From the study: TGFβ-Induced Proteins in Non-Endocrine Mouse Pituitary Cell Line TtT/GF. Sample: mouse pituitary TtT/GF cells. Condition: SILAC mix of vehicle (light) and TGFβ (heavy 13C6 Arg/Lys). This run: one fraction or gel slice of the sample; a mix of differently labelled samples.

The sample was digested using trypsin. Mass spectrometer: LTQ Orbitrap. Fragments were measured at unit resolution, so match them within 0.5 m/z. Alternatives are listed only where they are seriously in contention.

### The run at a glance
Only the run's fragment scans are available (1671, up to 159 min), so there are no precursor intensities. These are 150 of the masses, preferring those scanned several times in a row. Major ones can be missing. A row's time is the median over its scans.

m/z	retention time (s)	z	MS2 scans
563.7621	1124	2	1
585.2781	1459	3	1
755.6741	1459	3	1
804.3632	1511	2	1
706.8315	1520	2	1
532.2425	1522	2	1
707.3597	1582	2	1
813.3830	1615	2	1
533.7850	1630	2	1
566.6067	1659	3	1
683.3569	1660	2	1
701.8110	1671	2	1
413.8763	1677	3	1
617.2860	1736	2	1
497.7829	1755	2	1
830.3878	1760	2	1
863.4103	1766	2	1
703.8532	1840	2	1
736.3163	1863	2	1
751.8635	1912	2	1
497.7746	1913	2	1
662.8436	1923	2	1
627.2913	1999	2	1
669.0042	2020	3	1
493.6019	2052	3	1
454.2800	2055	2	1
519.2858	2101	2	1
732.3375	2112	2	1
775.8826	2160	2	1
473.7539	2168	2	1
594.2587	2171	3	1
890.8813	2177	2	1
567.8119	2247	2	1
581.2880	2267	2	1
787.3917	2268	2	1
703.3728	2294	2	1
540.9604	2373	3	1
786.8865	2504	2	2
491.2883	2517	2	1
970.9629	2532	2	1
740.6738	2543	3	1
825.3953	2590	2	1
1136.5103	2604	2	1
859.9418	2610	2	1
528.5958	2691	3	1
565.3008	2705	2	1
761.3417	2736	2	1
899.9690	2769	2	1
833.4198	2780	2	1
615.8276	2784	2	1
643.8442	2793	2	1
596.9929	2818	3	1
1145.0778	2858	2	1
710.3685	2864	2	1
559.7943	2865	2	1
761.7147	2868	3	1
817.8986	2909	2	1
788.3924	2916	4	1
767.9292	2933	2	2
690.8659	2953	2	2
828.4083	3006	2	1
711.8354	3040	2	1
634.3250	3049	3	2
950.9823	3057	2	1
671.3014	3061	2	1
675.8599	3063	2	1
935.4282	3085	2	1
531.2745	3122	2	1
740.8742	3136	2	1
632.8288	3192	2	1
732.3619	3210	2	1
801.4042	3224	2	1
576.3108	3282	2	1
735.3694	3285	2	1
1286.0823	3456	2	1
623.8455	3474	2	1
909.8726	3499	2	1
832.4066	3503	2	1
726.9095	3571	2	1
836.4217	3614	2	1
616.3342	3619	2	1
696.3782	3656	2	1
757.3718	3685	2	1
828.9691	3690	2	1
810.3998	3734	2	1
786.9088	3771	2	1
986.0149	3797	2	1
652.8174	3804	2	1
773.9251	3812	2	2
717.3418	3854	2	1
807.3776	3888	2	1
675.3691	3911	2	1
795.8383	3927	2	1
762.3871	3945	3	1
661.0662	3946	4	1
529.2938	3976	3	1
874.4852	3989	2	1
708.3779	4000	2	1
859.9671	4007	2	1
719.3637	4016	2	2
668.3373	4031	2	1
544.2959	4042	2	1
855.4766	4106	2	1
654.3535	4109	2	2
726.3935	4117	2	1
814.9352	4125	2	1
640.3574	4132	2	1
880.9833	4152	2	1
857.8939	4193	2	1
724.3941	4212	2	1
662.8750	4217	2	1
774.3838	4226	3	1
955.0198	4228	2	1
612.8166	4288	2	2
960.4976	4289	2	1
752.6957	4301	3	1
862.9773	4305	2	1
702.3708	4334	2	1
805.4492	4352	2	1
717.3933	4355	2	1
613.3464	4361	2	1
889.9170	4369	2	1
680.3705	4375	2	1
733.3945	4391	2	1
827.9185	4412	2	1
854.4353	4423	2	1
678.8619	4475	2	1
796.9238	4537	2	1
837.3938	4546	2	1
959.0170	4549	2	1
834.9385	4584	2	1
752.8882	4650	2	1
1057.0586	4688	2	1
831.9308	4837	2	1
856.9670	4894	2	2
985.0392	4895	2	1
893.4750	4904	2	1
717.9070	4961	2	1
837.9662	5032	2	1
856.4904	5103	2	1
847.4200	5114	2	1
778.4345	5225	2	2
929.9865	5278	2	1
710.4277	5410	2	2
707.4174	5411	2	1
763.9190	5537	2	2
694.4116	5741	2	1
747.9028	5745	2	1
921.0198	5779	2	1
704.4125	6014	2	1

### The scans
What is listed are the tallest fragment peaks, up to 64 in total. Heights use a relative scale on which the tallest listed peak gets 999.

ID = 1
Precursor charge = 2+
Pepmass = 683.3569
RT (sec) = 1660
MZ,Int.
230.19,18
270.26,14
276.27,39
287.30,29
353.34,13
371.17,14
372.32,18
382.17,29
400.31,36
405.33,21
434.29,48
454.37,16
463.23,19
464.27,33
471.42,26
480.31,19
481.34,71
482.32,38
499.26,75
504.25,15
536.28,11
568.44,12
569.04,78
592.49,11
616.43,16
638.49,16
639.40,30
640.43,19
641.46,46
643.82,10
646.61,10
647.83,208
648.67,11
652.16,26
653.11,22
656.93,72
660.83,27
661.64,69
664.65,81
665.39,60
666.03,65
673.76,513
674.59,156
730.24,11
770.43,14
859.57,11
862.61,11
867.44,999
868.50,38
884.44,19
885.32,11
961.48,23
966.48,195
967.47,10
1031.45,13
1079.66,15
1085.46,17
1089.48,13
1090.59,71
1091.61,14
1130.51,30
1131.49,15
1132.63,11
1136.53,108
Assigned peaks: 276.27 -> y2; 405.33 -> y3; 641.46 -> y5; 867.44 -> y7; 434.29 -> y7 2+; 966.48 -> y8; 1136.53 -> y10; 569.04 -> y10 2+; 287.30 -> b3; 400.31 -> b4; 499.26 -> b5; 961.48 -> b9; 1090.59 -> b10; 382.17 -> b4-H2O; 481.34 -> b5-H2O; 471.42 -> a5; 868.50 -> y7 isotope; 967.47 -> y8 isotope; 1091.61 -> b10 isotope
Peptide candidates:
1) TQGLVPEHVETR, probability 99%
Protein: Myoferlin (Myof, Q69ZN7) (or a close relative)

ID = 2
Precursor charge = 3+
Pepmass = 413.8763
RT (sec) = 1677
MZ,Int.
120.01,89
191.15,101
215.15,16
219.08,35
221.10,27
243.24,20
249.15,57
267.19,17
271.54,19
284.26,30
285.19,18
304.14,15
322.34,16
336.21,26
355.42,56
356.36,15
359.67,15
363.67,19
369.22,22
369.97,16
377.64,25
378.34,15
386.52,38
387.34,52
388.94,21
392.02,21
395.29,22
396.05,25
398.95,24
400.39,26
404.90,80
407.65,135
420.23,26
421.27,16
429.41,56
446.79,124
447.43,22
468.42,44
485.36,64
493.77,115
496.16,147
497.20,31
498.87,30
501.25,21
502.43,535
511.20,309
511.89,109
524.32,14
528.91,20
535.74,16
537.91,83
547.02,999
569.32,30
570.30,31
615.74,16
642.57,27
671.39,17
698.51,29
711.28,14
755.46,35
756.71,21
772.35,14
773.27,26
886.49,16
Assigned peaks: 284.26 -> y2; 355.42 -> y3; 468.42 -> y4; 698.51 -> y6; 755.46 -> y7; 446.79 -> y8 2+; 511.20 -> y9 2+; 547.02 -> y10 2+; 485.36 -> b4; 243.24 -> b4 2+; 671.39 -> b6; 336.21 -> b6 2+; 502.43 -> y9-H2O 2+; 537.91 -> y10-H2O 2+; 191.15 -> a2; 356.36 -> y3 isotope
Peptide candidates:
1) FAEHGETLAMK[Label:13C(6)], probability 99%
Protein: N(alpha)-acetyltransferase 15, NatA auxiliary subunit (Naa15, G3X8Y3) (or a close relative)

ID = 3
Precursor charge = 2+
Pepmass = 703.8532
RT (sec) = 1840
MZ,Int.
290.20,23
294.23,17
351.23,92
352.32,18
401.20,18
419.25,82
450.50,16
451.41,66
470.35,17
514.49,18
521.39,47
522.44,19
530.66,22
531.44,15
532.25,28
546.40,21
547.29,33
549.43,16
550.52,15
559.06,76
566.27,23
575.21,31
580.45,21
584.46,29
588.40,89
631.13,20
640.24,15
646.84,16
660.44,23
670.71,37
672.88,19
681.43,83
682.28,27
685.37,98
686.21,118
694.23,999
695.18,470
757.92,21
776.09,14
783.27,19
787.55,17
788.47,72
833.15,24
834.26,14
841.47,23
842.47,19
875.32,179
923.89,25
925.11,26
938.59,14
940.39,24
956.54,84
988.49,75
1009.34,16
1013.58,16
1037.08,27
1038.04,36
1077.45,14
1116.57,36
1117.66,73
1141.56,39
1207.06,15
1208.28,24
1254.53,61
Assigned peaks: 451.41 -> y4; 588.40 -> y5; 351.23 -> y6 2+; 788.47 -> y7; 875.32 -> y8; 988.49 -> y9; 1117.66 -> y10; 290.20 -> b2; 419.25 -> b3; 532.25 -> b4; 956.54 -> b8; 1141.56 -> b10; 1254.53 -> b11
Peptide candidates:
1) C[Carbamidomethyl]EELSSLHGQLK[Label:13C(6)], probability 99%
Protein: Ribosome-binding protein 1 (Rrbp1, Q99PL5)

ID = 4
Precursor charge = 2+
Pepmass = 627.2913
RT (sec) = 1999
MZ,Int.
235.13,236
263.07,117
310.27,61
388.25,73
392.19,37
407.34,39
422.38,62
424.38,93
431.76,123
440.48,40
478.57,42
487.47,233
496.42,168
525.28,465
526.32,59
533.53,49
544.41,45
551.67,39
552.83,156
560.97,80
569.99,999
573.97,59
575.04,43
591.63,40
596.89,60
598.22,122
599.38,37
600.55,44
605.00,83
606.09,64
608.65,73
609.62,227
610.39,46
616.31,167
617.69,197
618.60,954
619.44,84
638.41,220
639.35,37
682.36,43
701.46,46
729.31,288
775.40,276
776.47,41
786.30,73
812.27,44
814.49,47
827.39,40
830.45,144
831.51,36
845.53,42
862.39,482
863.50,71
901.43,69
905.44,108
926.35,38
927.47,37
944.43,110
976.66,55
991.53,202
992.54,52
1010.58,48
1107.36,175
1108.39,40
Assigned peaks: 310.27 -> y2; 424.38 -> y3; 525.28 -> y4; 638.41 -> y5; 775.40 -> y6; 388.25 -> y6 2+; 862.39 -> y7; 431.76 -> y7 2+; 991.53 -> y8; 496.42 -> y8 2+; 569.99 -> y9 2+; 263.07 -> b2; 392.19 -> b3; 616.31 -> b5; 729.31 -> b6; 830.45 -> b7; 944.43 -> b8; 1107.36 -> b9; 845.53 -> y7-NH3; 487.47 -> y8-H2O 2+; 560.97 -> y9-H2O 2+; 598.22 -> b5-H2O; 926.35 -> b8-H2O; 235.13 -> a2; 618.60 -> parent-H2O 2+; 526.32 -> y4 isotope; 599.38 -> b5-H2O isotope; 639.35 -> y5 isotope; 776.47 -> y6 isotope; 831.51 -> b7 isotope; 863.50 -> y7 isotope; 992.54 -> y8 isotope; 1108.39 -> b9 isotope
Peptide candidates:
1) DFESHITNYK, probability 99%
Protein: Eukaryotic translation initiation factor 3 subunit C (Eif3c, Q8R1B4)

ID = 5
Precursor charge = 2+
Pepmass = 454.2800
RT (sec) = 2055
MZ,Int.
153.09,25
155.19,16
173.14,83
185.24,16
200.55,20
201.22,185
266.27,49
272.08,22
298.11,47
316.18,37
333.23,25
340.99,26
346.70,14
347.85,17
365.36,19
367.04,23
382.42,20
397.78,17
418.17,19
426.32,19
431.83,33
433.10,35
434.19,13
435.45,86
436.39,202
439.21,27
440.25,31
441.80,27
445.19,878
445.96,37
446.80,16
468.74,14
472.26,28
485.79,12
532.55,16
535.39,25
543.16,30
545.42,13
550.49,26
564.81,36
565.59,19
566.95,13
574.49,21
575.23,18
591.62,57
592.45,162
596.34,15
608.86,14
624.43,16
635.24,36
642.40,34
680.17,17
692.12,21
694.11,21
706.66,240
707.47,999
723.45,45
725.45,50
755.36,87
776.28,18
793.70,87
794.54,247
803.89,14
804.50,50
Assigned peaks: 153.09 -> y1; 266.27 -> y2; 436.39 -> y4; 535.39 -> y5; 592.45 -> y6; 707.47 -> y7; 794.54 -> y8; 201.22 -> b2; 316.18 -> b3; 472.26 -> b5; 642.40 -> b7; 755.36 -> b8; 574.49 -> y6-H2O; 298.11 -> b3-H2O; 173.14 -> a2; 445.19 -> parent-H2O 2+
Peptide candidates:
1) LSDGVAVLK[Label:13C(6)], probability 99%
Protein: 60 kDa heat shock protein, mitochondrial (Hspd1, P63038)

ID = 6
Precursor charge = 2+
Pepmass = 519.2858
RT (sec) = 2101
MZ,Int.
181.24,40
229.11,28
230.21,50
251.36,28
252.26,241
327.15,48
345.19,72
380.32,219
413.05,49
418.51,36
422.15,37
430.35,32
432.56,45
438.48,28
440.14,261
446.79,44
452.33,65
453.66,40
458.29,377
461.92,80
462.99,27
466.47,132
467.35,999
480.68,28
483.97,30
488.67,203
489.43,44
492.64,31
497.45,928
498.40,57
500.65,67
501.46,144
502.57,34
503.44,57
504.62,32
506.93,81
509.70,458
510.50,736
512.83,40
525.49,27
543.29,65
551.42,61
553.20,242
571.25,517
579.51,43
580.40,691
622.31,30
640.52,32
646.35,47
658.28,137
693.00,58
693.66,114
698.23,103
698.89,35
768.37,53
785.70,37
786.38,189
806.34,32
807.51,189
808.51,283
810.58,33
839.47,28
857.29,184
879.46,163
Assigned peaks: 181.24 -> y1; 252.26 -> y2; 380.32 -> y3; 467.35 -> y4; 580.40 -> y5; 693.66 -> y6; 808.51 -> y7; 879.46 -> y8; 230.21 -> b3; 345.19 -> b4; 458.29 -> b5; 571.25 -> b6; 658.28 -> b7; 786.38 -> b8; 327.15 -> b4-H2O; 768.37 -> b8-H2O; 839.47 -> b9-H2O; 440.14 -> b5-H2O or y8 2+; 510.50 -> parent-H2O 2+
Peptide candidates:
1) SAADLISQAR[Label:13C(6)], probability 99%
Protein: Dihydropyrimidinase-related protein 3 (Dpysl3, Q62188)

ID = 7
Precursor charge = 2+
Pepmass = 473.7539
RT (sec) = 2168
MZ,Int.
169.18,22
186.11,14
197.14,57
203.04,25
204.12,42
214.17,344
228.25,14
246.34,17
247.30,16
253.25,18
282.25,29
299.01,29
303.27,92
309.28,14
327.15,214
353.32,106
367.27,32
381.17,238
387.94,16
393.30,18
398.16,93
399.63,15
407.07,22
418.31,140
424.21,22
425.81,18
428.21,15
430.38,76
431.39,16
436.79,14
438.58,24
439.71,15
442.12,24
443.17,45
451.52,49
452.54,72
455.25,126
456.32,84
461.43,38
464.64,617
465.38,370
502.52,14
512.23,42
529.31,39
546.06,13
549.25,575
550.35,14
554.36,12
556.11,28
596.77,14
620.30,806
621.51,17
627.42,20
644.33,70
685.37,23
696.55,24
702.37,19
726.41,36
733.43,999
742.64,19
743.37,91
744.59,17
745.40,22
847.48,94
Assigned peaks: 204.12 -> y2; 303.27 -> y3; 418.31 -> y4; 549.25 -> y5; 620.30 -> y6; 733.43 -> y7; 367.27 -> y7 2+; 847.48 -> y8; 424.21 -> y8 2+; 214.17 -> b2; 327.15 -> b3; 398.16 -> b4; 529.31 -> b5; 644.33 -> b6; 743.37 -> b7; 197.14 -> b2-NH3; 381.17 -> b4-NH3; 512.23 -> b5-NH3; 627.42 -> b6-NH3; 726.41 -> b7-NH3; 464.64 -> parent-H2O 2+; 550.35 -> y5 isotope
Peptide candidates:
1) VNLAMDVGK, probability 99%
Protein: Pyruvate kinase PKM (Pkm, P52480)

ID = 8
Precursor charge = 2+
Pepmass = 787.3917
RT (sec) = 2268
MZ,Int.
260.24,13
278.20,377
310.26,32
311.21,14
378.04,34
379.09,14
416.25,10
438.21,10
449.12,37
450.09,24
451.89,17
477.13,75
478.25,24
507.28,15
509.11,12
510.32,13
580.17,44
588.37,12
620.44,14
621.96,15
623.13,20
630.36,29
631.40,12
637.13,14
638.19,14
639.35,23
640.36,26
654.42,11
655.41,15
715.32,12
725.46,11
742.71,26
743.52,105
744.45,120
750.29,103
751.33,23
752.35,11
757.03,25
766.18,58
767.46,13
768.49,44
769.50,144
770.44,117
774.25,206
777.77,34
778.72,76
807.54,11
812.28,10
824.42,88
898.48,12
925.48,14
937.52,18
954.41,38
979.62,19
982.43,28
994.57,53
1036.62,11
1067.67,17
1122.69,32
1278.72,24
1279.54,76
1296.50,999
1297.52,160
Assigned peaks: 278.20 -> y2; 507.28 -> y4; 824.42 -> y7; 994.57 -> y9; 1122.69 -> y10; 630.36 -> y11 2+; 580.17 -> b5; 750.29 -> b7; 954.41 -> b9; 1296.50 -> b12; 1279.54 -> b12-NH3; 751.33 -> b7 isotope; 1297.52 -> b12 isotope
Peptide candidates:
1) ANEHQGIGFLNDPR[Label:13C(6)], probability 99%
Protein: Regulator of nonsense transcripts 1 (Upf1, Q9EPU0)

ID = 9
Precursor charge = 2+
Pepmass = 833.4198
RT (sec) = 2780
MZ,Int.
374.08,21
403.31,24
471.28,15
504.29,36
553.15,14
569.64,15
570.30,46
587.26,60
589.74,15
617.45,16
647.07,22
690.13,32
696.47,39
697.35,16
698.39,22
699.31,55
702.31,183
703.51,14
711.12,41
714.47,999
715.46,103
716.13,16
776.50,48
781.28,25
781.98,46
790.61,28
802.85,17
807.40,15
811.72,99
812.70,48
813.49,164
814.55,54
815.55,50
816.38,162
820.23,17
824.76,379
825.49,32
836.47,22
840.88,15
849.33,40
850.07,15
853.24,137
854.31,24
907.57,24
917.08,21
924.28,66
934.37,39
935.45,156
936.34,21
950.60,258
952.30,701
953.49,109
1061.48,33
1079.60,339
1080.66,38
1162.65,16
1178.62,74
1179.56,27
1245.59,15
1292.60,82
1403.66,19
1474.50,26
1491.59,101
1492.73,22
Assigned peaks: 403.31 -> y3; 504.29 -> y4; 714.47 -> y6; 813.49 -> y7; 950.60 -> y8; 1079.60 -> y9; 1178.62 -> y10; 1292.60 -> y11; 647.07 -> y11 2+; 711.12 -> y12 2+; 776.50 -> y13 2+; 374.08 -> b3; 587.26 -> b5; 853.24 -> b7; 952.30 -> b8; 1162.65 -> b10; 1491.59 -> b13; 696.47 -> y6-H2O; 1061.48 -> y9-H2O; 570.30 -> b5-NH3; 698.39 -> b6-H2O; 699.31 -> b6-NH3; 836.47 -> b7-NH3; 934.37 -> b8-H2O; 935.45 -> b8-NH3; 1245.59 -> b11-H2O; 702.31 -> y12-H2O 2+ or y12-NH3 2+; 824.76 -> parent-H2O 2+; 715.46 -> y6 isotope; 814.55 -> y7 isotope; 854.31 -> b7 isotope; 936.34 -> b8-NH3 isotope; 953.49 -> b8 isotope; 1080.66 -> y9 isotope; 1179.56 -> y10 isotope; 1492.73 -> b13 isotope
Peptide candidates:
1) NMQNVEHVPLTLDR, probability 99%
Protein: Proteasome subunit beta type-1 (Psmb1, O09061)

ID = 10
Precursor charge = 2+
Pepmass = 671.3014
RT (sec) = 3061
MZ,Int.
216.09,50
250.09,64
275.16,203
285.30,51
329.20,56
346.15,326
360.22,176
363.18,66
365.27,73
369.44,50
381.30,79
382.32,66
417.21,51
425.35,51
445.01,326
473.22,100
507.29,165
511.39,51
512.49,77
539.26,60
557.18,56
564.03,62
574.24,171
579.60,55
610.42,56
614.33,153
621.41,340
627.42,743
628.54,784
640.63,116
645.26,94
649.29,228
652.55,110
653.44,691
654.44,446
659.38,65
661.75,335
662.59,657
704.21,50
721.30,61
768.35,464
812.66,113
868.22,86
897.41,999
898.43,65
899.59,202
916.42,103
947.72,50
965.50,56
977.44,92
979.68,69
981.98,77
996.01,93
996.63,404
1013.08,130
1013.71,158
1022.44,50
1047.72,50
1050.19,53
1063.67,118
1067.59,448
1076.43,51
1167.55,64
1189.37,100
Assigned peaks: 360.22 -> y3; 507.29 -> y4; 621.41 -> y5; 768.35 -> y6; 897.41 -> y7; 996.63 -> y8; 1067.59 -> y9; 614.33 -> y10 2+; 275.16 -> b2; 346.15 -> b3; 445.01 -> b4; 574.24 -> b5; 721.30 -> b6; 1167.55 -> b10; 329.20 -> b3-NH3; 557.18 -> b5-NH3; 704.21 -> b6-NH3; 965.50 -> b8-NH3; 1022.44 -> b9-NH3; 417.21 -> a4; 662.59 -> parent-H2O 2+; 898.43 -> y7 isotope
Peptide candidates:
1) NC[Carbamidomethyl]AVEFNFGQR, probability 99%
Protein: Heterogeneous nuclear ribonucleoprotein U-like protein 1 (Hnrnpul1, Q8VDM6)

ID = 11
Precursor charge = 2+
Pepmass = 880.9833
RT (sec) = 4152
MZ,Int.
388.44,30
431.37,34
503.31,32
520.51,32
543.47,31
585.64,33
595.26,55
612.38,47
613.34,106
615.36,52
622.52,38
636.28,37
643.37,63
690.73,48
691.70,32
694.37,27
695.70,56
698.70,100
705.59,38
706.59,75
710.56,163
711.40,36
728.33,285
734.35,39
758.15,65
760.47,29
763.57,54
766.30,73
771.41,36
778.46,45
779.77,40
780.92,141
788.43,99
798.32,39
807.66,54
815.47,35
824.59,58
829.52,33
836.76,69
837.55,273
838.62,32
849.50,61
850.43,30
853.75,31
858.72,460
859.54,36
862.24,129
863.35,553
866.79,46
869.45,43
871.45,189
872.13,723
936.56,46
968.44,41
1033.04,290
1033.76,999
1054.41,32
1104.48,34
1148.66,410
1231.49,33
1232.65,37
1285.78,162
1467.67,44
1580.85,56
Assigned peaks: 520.51 -> y4; 706.59 -> y6; 807.66 -> y7; 1033.76 -> y9; 1148.66 -> y10; 1285.78 -> y11; 643.37 -> y11 2+; 780.92 -> y13 2+; 824.59 -> y14 2+; 613.34 -> b5; 728.33 -> b6; 1467.67 -> b13; 1580.85 -> b14; 503.31 -> y4-NH3; 698.70 -> y12-H2O 2+; 595.26 -> b5-H2O; 872.13 -> parent-H2O 2+
Peptide candidates:
1) LSFQHDPETSVLILR[Label:13C(6)], probability 99%
Protein: Neutral alpha-glucosidase AB (Ganab, Q8BHN3)

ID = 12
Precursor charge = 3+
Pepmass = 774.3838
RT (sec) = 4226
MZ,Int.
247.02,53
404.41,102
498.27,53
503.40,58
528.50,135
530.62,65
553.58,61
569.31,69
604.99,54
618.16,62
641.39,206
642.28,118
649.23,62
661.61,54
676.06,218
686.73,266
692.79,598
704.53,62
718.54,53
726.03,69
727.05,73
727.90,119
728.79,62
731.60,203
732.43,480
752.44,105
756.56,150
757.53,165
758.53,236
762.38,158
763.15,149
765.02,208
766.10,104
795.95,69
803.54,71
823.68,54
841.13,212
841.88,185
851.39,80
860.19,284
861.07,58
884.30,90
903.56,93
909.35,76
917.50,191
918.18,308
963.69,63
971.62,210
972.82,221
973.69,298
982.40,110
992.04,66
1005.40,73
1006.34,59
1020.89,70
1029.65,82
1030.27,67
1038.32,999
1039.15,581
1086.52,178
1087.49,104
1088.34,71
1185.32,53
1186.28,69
Assigned peaks: 528.50 -> y4; 641.39 -> y5; 971.62 -> y8; 1086.52 -> y9; 795.95 -> y13 2+; 860.19 -> y15 2+; 917.50 -> y16 2+; 1038.32 -> y18 2+; 692.79 -> y18 3+; 731.60 -> b7; 503.40 -> b9 2+; 676.06 -> b12 2+; 841.13 -> b15 2+; 752.44 -> y6-H2O; 718.54 -> y12-H2O 2+; 1087.49 -> y9 isotope
Peptide candidates:
1) FVLQDGAHHMVDSNEISFIR[Label:13C(6)], probability 99%
Protein: Elongation factor G, mitochondrial (Gfm1, Q8K0D5)

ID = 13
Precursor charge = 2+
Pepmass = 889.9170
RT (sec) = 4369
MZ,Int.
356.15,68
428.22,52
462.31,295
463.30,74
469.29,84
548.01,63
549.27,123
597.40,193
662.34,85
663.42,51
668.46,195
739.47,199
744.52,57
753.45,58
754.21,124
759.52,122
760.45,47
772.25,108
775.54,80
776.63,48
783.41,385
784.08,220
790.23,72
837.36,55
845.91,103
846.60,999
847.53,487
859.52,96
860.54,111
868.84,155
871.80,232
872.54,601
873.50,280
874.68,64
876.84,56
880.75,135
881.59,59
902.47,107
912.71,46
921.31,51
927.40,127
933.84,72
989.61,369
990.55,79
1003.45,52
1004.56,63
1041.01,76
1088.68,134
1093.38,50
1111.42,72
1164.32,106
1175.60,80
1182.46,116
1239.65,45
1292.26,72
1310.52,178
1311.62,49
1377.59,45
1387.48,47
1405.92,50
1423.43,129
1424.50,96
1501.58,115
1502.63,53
Assigned peaks: 356.15 -> y3; 469.29 -> y4; 597.40 -> y6; 668.46 -> y7; 739.47 -> y8; 902.47 -> y9; 989.61 -> y10; 1088.68 -> y11; 1175.60 -> y12; 1377.59 -> y14; 753.45 -> y15 2+; 846.60 -> y16 2+; 790.23 -> b7; 1111.42 -> b10; 1182.46 -> b11; 1239.65 -> b12; 1310.52 -> b13; 772.25 -> b7-H2O; 859.52 -> b8-H2O; 860.54 -> b8-NH3; 1093.38 -> b10-H2O; 880.75 -> parent-H2O 2+; 990.55 -> y10 isotope; 1311.62 -> b13 isotope
Peptide candidates:
1) SWQDSSVSYAAGALTVH, probability 99%
Protein: Protein MEMO1 (Memo1, Q91VH6)

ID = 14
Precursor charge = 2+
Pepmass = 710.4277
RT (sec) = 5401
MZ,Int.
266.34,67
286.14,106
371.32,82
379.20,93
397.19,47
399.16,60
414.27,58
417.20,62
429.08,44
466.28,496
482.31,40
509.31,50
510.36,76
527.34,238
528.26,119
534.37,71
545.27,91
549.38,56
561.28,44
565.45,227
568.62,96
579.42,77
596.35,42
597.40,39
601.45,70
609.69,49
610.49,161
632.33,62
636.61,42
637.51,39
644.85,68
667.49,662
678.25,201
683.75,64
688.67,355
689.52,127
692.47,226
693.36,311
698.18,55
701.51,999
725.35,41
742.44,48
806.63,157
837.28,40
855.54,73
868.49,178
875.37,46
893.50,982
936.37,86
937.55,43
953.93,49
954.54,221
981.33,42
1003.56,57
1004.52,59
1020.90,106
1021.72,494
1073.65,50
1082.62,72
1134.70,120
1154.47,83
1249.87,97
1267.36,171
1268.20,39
Assigned peaks: 266.34 -> y2; 379.20 -> y3; 466.28 -> y4; 565.45 -> y5; 678.25 -> y6; 806.63 -> y7; 893.50 -> y8; 1021.72 -> y9; 1134.70 -> y10; 1249.87 -> y11; 286.14 -> b3; 399.16 -> b4; 527.34 -> b5; 742.44 -> b7; 855.54 -> b8; 954.54 -> b9; 1154.47 -> b11; 1003.56 -> y9-H2O; 1004.52 -> y9-NH3; 509.31 -> b5-H2O; 510.36 -> b5-NH3; 596.35 -> b6-H2O; 725.35 -> b7-NH3; 936.37 -> b9-H2O; 371.32 -> a4; 701.51 -> parent-H2O 2+
Peptide candidates:
1) IGDLQSQIVSLLK[Label:13C(6)], probability 99%
Protein: Collagen alpha-3(VI) chain (Col6a3, E9PWQ3)

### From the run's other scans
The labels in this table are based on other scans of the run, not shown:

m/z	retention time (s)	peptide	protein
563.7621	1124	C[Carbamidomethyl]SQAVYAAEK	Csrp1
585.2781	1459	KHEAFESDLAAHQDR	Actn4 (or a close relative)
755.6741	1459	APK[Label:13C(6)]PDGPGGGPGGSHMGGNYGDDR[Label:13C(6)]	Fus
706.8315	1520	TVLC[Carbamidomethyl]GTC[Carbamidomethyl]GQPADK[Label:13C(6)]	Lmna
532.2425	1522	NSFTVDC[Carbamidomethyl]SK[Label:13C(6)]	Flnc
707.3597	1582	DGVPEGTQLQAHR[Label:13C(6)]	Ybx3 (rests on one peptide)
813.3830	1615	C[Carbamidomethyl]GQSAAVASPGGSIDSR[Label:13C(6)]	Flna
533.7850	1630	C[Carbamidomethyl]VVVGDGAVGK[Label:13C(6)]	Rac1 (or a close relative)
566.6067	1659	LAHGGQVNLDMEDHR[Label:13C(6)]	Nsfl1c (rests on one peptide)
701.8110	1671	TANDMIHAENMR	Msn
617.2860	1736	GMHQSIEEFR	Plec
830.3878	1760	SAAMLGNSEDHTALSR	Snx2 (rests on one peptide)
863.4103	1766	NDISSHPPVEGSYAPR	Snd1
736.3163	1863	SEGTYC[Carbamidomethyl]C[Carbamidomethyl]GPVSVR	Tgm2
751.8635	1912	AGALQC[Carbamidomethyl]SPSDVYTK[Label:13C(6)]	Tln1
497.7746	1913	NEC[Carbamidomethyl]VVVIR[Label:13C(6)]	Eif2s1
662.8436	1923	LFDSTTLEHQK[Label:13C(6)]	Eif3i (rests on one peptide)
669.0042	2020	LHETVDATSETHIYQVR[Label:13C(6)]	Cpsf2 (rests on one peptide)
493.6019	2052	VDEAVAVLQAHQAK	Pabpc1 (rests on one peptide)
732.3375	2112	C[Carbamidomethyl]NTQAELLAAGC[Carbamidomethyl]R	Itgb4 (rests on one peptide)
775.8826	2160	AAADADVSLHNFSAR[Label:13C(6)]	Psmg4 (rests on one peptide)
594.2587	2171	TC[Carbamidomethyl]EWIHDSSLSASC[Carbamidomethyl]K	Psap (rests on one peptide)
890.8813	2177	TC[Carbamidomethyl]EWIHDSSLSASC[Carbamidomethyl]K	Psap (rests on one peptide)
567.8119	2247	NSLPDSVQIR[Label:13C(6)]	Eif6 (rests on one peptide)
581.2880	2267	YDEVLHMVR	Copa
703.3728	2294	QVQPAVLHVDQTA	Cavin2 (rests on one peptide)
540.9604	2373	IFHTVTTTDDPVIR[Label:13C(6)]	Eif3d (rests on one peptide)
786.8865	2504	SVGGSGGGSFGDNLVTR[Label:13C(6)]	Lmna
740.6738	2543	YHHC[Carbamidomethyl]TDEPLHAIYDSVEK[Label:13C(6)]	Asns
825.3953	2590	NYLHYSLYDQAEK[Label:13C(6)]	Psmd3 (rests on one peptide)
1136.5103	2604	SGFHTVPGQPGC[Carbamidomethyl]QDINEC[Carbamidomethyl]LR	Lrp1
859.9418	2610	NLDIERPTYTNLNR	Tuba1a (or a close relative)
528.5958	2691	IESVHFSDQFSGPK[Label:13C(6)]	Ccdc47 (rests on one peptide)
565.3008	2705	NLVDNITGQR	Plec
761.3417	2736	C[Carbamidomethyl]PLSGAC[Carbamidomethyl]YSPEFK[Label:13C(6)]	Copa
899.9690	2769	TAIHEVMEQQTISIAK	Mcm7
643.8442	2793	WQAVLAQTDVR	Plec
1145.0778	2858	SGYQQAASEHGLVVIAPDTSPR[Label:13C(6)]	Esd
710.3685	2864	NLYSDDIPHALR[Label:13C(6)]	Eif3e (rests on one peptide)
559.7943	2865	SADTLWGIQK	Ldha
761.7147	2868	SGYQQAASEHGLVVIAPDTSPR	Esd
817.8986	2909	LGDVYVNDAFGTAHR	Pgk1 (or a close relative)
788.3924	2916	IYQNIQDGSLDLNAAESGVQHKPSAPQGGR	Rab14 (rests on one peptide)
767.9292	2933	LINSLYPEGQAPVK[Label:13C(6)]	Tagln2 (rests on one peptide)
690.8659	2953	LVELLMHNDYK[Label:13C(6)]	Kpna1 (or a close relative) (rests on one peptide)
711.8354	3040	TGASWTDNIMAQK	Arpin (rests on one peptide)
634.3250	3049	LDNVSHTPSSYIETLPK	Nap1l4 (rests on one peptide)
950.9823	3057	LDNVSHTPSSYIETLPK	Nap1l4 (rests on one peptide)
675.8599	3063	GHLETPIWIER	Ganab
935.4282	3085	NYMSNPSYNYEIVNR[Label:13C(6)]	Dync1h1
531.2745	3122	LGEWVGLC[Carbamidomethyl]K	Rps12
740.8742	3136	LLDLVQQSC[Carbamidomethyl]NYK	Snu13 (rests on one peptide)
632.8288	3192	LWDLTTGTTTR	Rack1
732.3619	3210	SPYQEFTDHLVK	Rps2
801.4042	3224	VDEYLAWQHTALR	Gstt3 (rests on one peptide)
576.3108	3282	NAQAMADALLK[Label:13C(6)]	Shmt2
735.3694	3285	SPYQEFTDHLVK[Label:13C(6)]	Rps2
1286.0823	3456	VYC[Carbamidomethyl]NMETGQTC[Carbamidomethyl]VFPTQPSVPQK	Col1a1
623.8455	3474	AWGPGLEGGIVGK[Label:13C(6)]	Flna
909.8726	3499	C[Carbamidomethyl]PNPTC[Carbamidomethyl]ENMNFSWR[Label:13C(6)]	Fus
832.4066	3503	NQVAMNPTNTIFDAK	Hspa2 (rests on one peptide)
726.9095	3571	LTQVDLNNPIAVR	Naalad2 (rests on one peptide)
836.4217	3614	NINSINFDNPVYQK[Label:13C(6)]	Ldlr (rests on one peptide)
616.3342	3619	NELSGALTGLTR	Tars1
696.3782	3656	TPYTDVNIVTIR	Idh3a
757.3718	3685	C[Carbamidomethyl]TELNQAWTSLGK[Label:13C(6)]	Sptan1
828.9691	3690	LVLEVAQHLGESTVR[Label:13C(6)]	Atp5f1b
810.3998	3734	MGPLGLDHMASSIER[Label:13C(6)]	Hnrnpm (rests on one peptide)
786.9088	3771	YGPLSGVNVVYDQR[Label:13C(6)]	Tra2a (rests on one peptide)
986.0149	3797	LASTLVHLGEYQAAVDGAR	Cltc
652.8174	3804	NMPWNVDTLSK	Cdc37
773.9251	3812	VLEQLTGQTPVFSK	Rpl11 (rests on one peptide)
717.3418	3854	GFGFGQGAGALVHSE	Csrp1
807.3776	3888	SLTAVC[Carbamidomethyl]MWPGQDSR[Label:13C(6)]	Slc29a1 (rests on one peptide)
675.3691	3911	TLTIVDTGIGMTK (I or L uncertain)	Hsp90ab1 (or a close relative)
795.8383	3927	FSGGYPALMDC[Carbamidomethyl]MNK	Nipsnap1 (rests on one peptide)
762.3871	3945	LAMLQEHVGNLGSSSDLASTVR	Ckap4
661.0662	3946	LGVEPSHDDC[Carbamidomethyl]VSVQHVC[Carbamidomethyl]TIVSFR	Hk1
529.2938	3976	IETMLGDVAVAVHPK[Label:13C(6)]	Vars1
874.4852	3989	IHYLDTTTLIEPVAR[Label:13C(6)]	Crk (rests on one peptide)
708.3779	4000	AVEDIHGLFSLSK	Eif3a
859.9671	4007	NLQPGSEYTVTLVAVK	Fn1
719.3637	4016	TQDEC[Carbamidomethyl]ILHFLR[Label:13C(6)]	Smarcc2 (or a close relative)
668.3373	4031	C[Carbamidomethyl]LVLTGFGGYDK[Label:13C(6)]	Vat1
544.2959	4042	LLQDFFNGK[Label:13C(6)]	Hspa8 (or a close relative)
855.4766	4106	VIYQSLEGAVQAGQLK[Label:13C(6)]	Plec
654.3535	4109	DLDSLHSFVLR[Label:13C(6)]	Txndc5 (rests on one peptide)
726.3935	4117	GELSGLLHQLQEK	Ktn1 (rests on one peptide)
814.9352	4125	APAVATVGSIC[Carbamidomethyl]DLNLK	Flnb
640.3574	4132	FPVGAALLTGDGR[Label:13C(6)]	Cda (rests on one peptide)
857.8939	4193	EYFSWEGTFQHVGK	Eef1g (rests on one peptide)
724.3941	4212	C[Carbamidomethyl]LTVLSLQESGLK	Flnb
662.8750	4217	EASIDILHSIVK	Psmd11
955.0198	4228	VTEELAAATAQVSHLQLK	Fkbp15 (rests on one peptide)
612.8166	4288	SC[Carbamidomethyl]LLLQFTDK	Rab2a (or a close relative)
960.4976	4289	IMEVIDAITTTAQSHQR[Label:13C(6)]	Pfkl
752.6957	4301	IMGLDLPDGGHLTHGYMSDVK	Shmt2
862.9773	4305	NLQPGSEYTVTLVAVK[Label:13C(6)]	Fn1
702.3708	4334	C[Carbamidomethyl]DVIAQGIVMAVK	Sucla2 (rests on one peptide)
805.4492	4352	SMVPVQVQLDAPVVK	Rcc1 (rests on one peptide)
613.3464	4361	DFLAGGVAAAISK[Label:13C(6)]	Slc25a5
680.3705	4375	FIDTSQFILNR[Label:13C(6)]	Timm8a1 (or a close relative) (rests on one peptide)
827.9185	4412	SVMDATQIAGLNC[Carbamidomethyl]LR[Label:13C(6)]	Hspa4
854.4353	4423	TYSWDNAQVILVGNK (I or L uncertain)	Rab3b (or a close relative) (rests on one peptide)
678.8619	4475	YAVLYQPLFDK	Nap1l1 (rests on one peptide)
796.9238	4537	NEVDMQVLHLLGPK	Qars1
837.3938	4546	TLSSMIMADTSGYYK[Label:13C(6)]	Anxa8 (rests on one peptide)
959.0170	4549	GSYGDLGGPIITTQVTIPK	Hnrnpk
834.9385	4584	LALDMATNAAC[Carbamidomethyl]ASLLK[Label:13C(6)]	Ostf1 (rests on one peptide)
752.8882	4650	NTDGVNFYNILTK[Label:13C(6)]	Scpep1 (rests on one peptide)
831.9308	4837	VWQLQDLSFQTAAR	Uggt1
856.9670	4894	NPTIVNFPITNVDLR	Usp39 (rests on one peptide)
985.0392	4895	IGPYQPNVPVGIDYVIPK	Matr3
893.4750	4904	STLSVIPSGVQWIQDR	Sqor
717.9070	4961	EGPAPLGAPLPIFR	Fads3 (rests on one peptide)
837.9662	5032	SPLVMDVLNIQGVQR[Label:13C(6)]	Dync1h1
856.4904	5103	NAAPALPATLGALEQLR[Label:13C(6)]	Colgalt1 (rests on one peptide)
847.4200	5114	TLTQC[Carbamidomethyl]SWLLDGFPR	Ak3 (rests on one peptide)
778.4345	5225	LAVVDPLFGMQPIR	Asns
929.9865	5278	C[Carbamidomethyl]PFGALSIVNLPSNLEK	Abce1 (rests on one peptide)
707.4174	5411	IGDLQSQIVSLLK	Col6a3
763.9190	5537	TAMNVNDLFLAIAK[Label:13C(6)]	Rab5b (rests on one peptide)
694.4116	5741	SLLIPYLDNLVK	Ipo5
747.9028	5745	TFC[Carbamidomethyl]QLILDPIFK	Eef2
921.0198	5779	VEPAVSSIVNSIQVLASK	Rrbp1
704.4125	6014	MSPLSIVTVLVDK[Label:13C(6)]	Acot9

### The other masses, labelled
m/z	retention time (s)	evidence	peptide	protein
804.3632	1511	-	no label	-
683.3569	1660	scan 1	TQGLVPEHVETR	Myof (or a close relative)
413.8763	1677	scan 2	FAEHGETLAMK[Label:13C(6)]	Naa15 (or a close relative)
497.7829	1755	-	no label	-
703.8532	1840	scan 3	C[Carbamidomethyl]EELSSLHGQLK[Label:13C(6)]	Rrbp1
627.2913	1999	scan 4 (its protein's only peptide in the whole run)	DFESHITNYK	Eif3c (rests on one peptide)
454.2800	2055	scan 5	LSDGVAVLK[Label:13C(6)]	Hspd1
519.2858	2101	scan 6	SAADLISQAR[Label:13C(6)]	Dpysl3
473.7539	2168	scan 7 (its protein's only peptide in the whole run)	VNLAMDVGK	Pkm (rests on one peptide)
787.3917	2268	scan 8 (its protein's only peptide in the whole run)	ANEHQGIGFLNDPR[Label:13C(6)]	Upf1 (rests on one peptide)
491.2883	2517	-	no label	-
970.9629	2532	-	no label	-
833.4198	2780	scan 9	NMQNVEHVPLTLDR	Psmb1
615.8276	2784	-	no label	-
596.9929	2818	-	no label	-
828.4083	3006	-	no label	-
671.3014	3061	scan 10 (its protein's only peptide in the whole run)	NC[Carbamidomethyl]AVEFNFGQR	Hnrnpul1 (rests on one peptide)
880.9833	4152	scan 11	LSFQHDPETSVLILR[Label:13C(6)]	Ganab
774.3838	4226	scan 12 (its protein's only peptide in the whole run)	FVLQDGAHHMVDSNEISFIR[Label:13C(6)]	Gfm1 (rests on one peptide)
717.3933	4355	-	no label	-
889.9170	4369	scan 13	SWQDSSVSYAAGALTVH	Memo1
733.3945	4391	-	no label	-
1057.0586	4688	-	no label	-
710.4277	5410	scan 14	IGDLQSQIVSLLK[Label:13C(6)]	Col6a3

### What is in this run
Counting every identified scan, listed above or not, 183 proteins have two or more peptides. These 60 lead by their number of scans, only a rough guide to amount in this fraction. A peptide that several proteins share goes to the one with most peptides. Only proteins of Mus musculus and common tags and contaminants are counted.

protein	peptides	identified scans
Trypsin (P00761, Sus scrofa), a common contaminant	2	40
Histone H4 (H4c1, P62806)	2	36
Plectin (Plec, Q9QXS1)	13	22
Filamin-A (Flna, Q8BTM8)	10	15
Filamin-B (Flnb, Q80X90)	9	15
Myosin-9 (Myh9, Q8VDD5)	6	15
Basement membrane-specific heparan sulfate proteoglycan core protein (Hspg2, Q05793)	7	14
Prolow-density lipoprotein receptor-related protein 1 (Lrp1, Q91ZX7)	9	13
Heat shock protein HSP 90-beta (Hsp90ab1, P11499)	3	13
Alpha-actinin-4 (Actn4, P57780)	6	11
Clathrin heavy chain 1 (Cltc, Q68FD5)	5	11
Talin-1 (Tln1, P26039)	7	10
Collagen alpha-1(I) chain (Col1a1, P11087)	6	10
Fibronectin (Fn1, P11276)	6	10
Fibrillin-1 (Fbn1, Q61554)	6	10
Prelamin-A/C (Lmna, P48678)	5	9
Phosphoglycerate kinase 1 (Pgk1, P09411)	5	9
Heat shock cognate 71 kDa protein (Hspa8, P63017)	5	9
Tubulin beta-2A chain (Tubb2a, Q7TMM9) (or a close relative)	5	9
Valine--tRNA ligase (Vars1, Q9Z1Q9)	4	9
Vinculin (Vcl, Q64727)	6	8
Cytoplasmic dynein 1 heavy chain 1 (Dync1h1, Q9JHU4)	5	8
Heat shock 70 kDa protein 4 (Hspa4, Q61316)	5	8
ATP-dependent 6-phosphofructokinase, liver type (Pfkl, P12382)	4	8
Endoplasmin (Hsp90b1, P08113)	3	8
Elongation factor 1-delta (Eef1d, P57776)	5	7
Stress-70 protein, mitochondrial (Hspa9, P38647)	5	7
ATP synthase F(1) complex catalytic subunit beta, mitochondrial (Atp5f1b, P56480)	5	7
Tubulin alpha-1A chain (Tuba1a, P68369) (or a close relative)	4	7
Collagen alpha-2(I) chain (Col1a2, Q01149)	4	7
DNA replication licensing factor MCM7 (Mcm7, Q61881)	4	7
14-3-3 protein epsilon (Ywhae, P62259)	2	7
T-complex protein 1 subunit epsilon (Cct5, P80316)	4	6
Spectrin alpha chain, non-erythrocytic 1 (Sptan1, P16546)	4	6
AHNAK nucleoprotein (Ahnak, E9Q616)	4	6
Fibulin-2 (Fbln2, P37889)	3	6
Moesin (Msn, P26041)	3	6
Threonine--tRNA ligase 1, cytoplasmic (Tars1, Q9D0R2)	3	6
Endoplasmic reticulum chaperone BiP (Hspa5, P20029)	3	6
Dihydropyrimidinase-related protein 3 (Dpysl3, Q62188)	3	6
Cytoskeleton-associated protein 4 (Ckap4, Q8BMK4)	2	6
RNA-binding protein FUS (Fus, P56959)	2	6
Large ribosomal subunit protein uL30 (Rpl7, P14148)	2	6
Small ribosomal subunit protein uS5 (Rps2, P25444)	2	6
Myoferlin (Myof, Q69ZN7)	4	5
Malate dehydrogenase, mitochondrial (Mdh2, P08249)	4	5
Coatomer subunit alpha (Copa, Q8CIE6)	4	5
Cytochrome b-c1 complex subunit 2, mitochondrial (Uqcrc2, Q9DB77)	4	5
26S proteasome regulatory subunit 10B (Psmc6, P62334)	3	5
T-complex protein 1 subunit gamma (Cct3, P80318)	3	5
Elongation factor 2 (Eef2, P58252)	3	5
Neutral alpha-glucosidase AB (Ganab, Q8BHN3)	3	5
Small ribosomal subunit protein eS12 (Rps12, P63323)	3	5
Serine hydroxymethyltransferase, mitochondrial (Shmt2, Q9CZN7)	3	5
Acyl-coenzyme A thioesterase 9, mitochondrial (Acot9, Q9R0X4)	3	5
L-lactate dehydrogenase A chain (Ldha, P06151)	3	5
Proteasome subunit beta type-1 (Psmb1, O09061)	3	5
Collagen alpha-3(VI) chain (Col6a3, E9PWQ3)	3	5
S-formylglutathione hydrolase (Esd, Q9R0P3)	2	5
Fructose-bisphosphate aldolase A (Aldoa, P05064)	2	5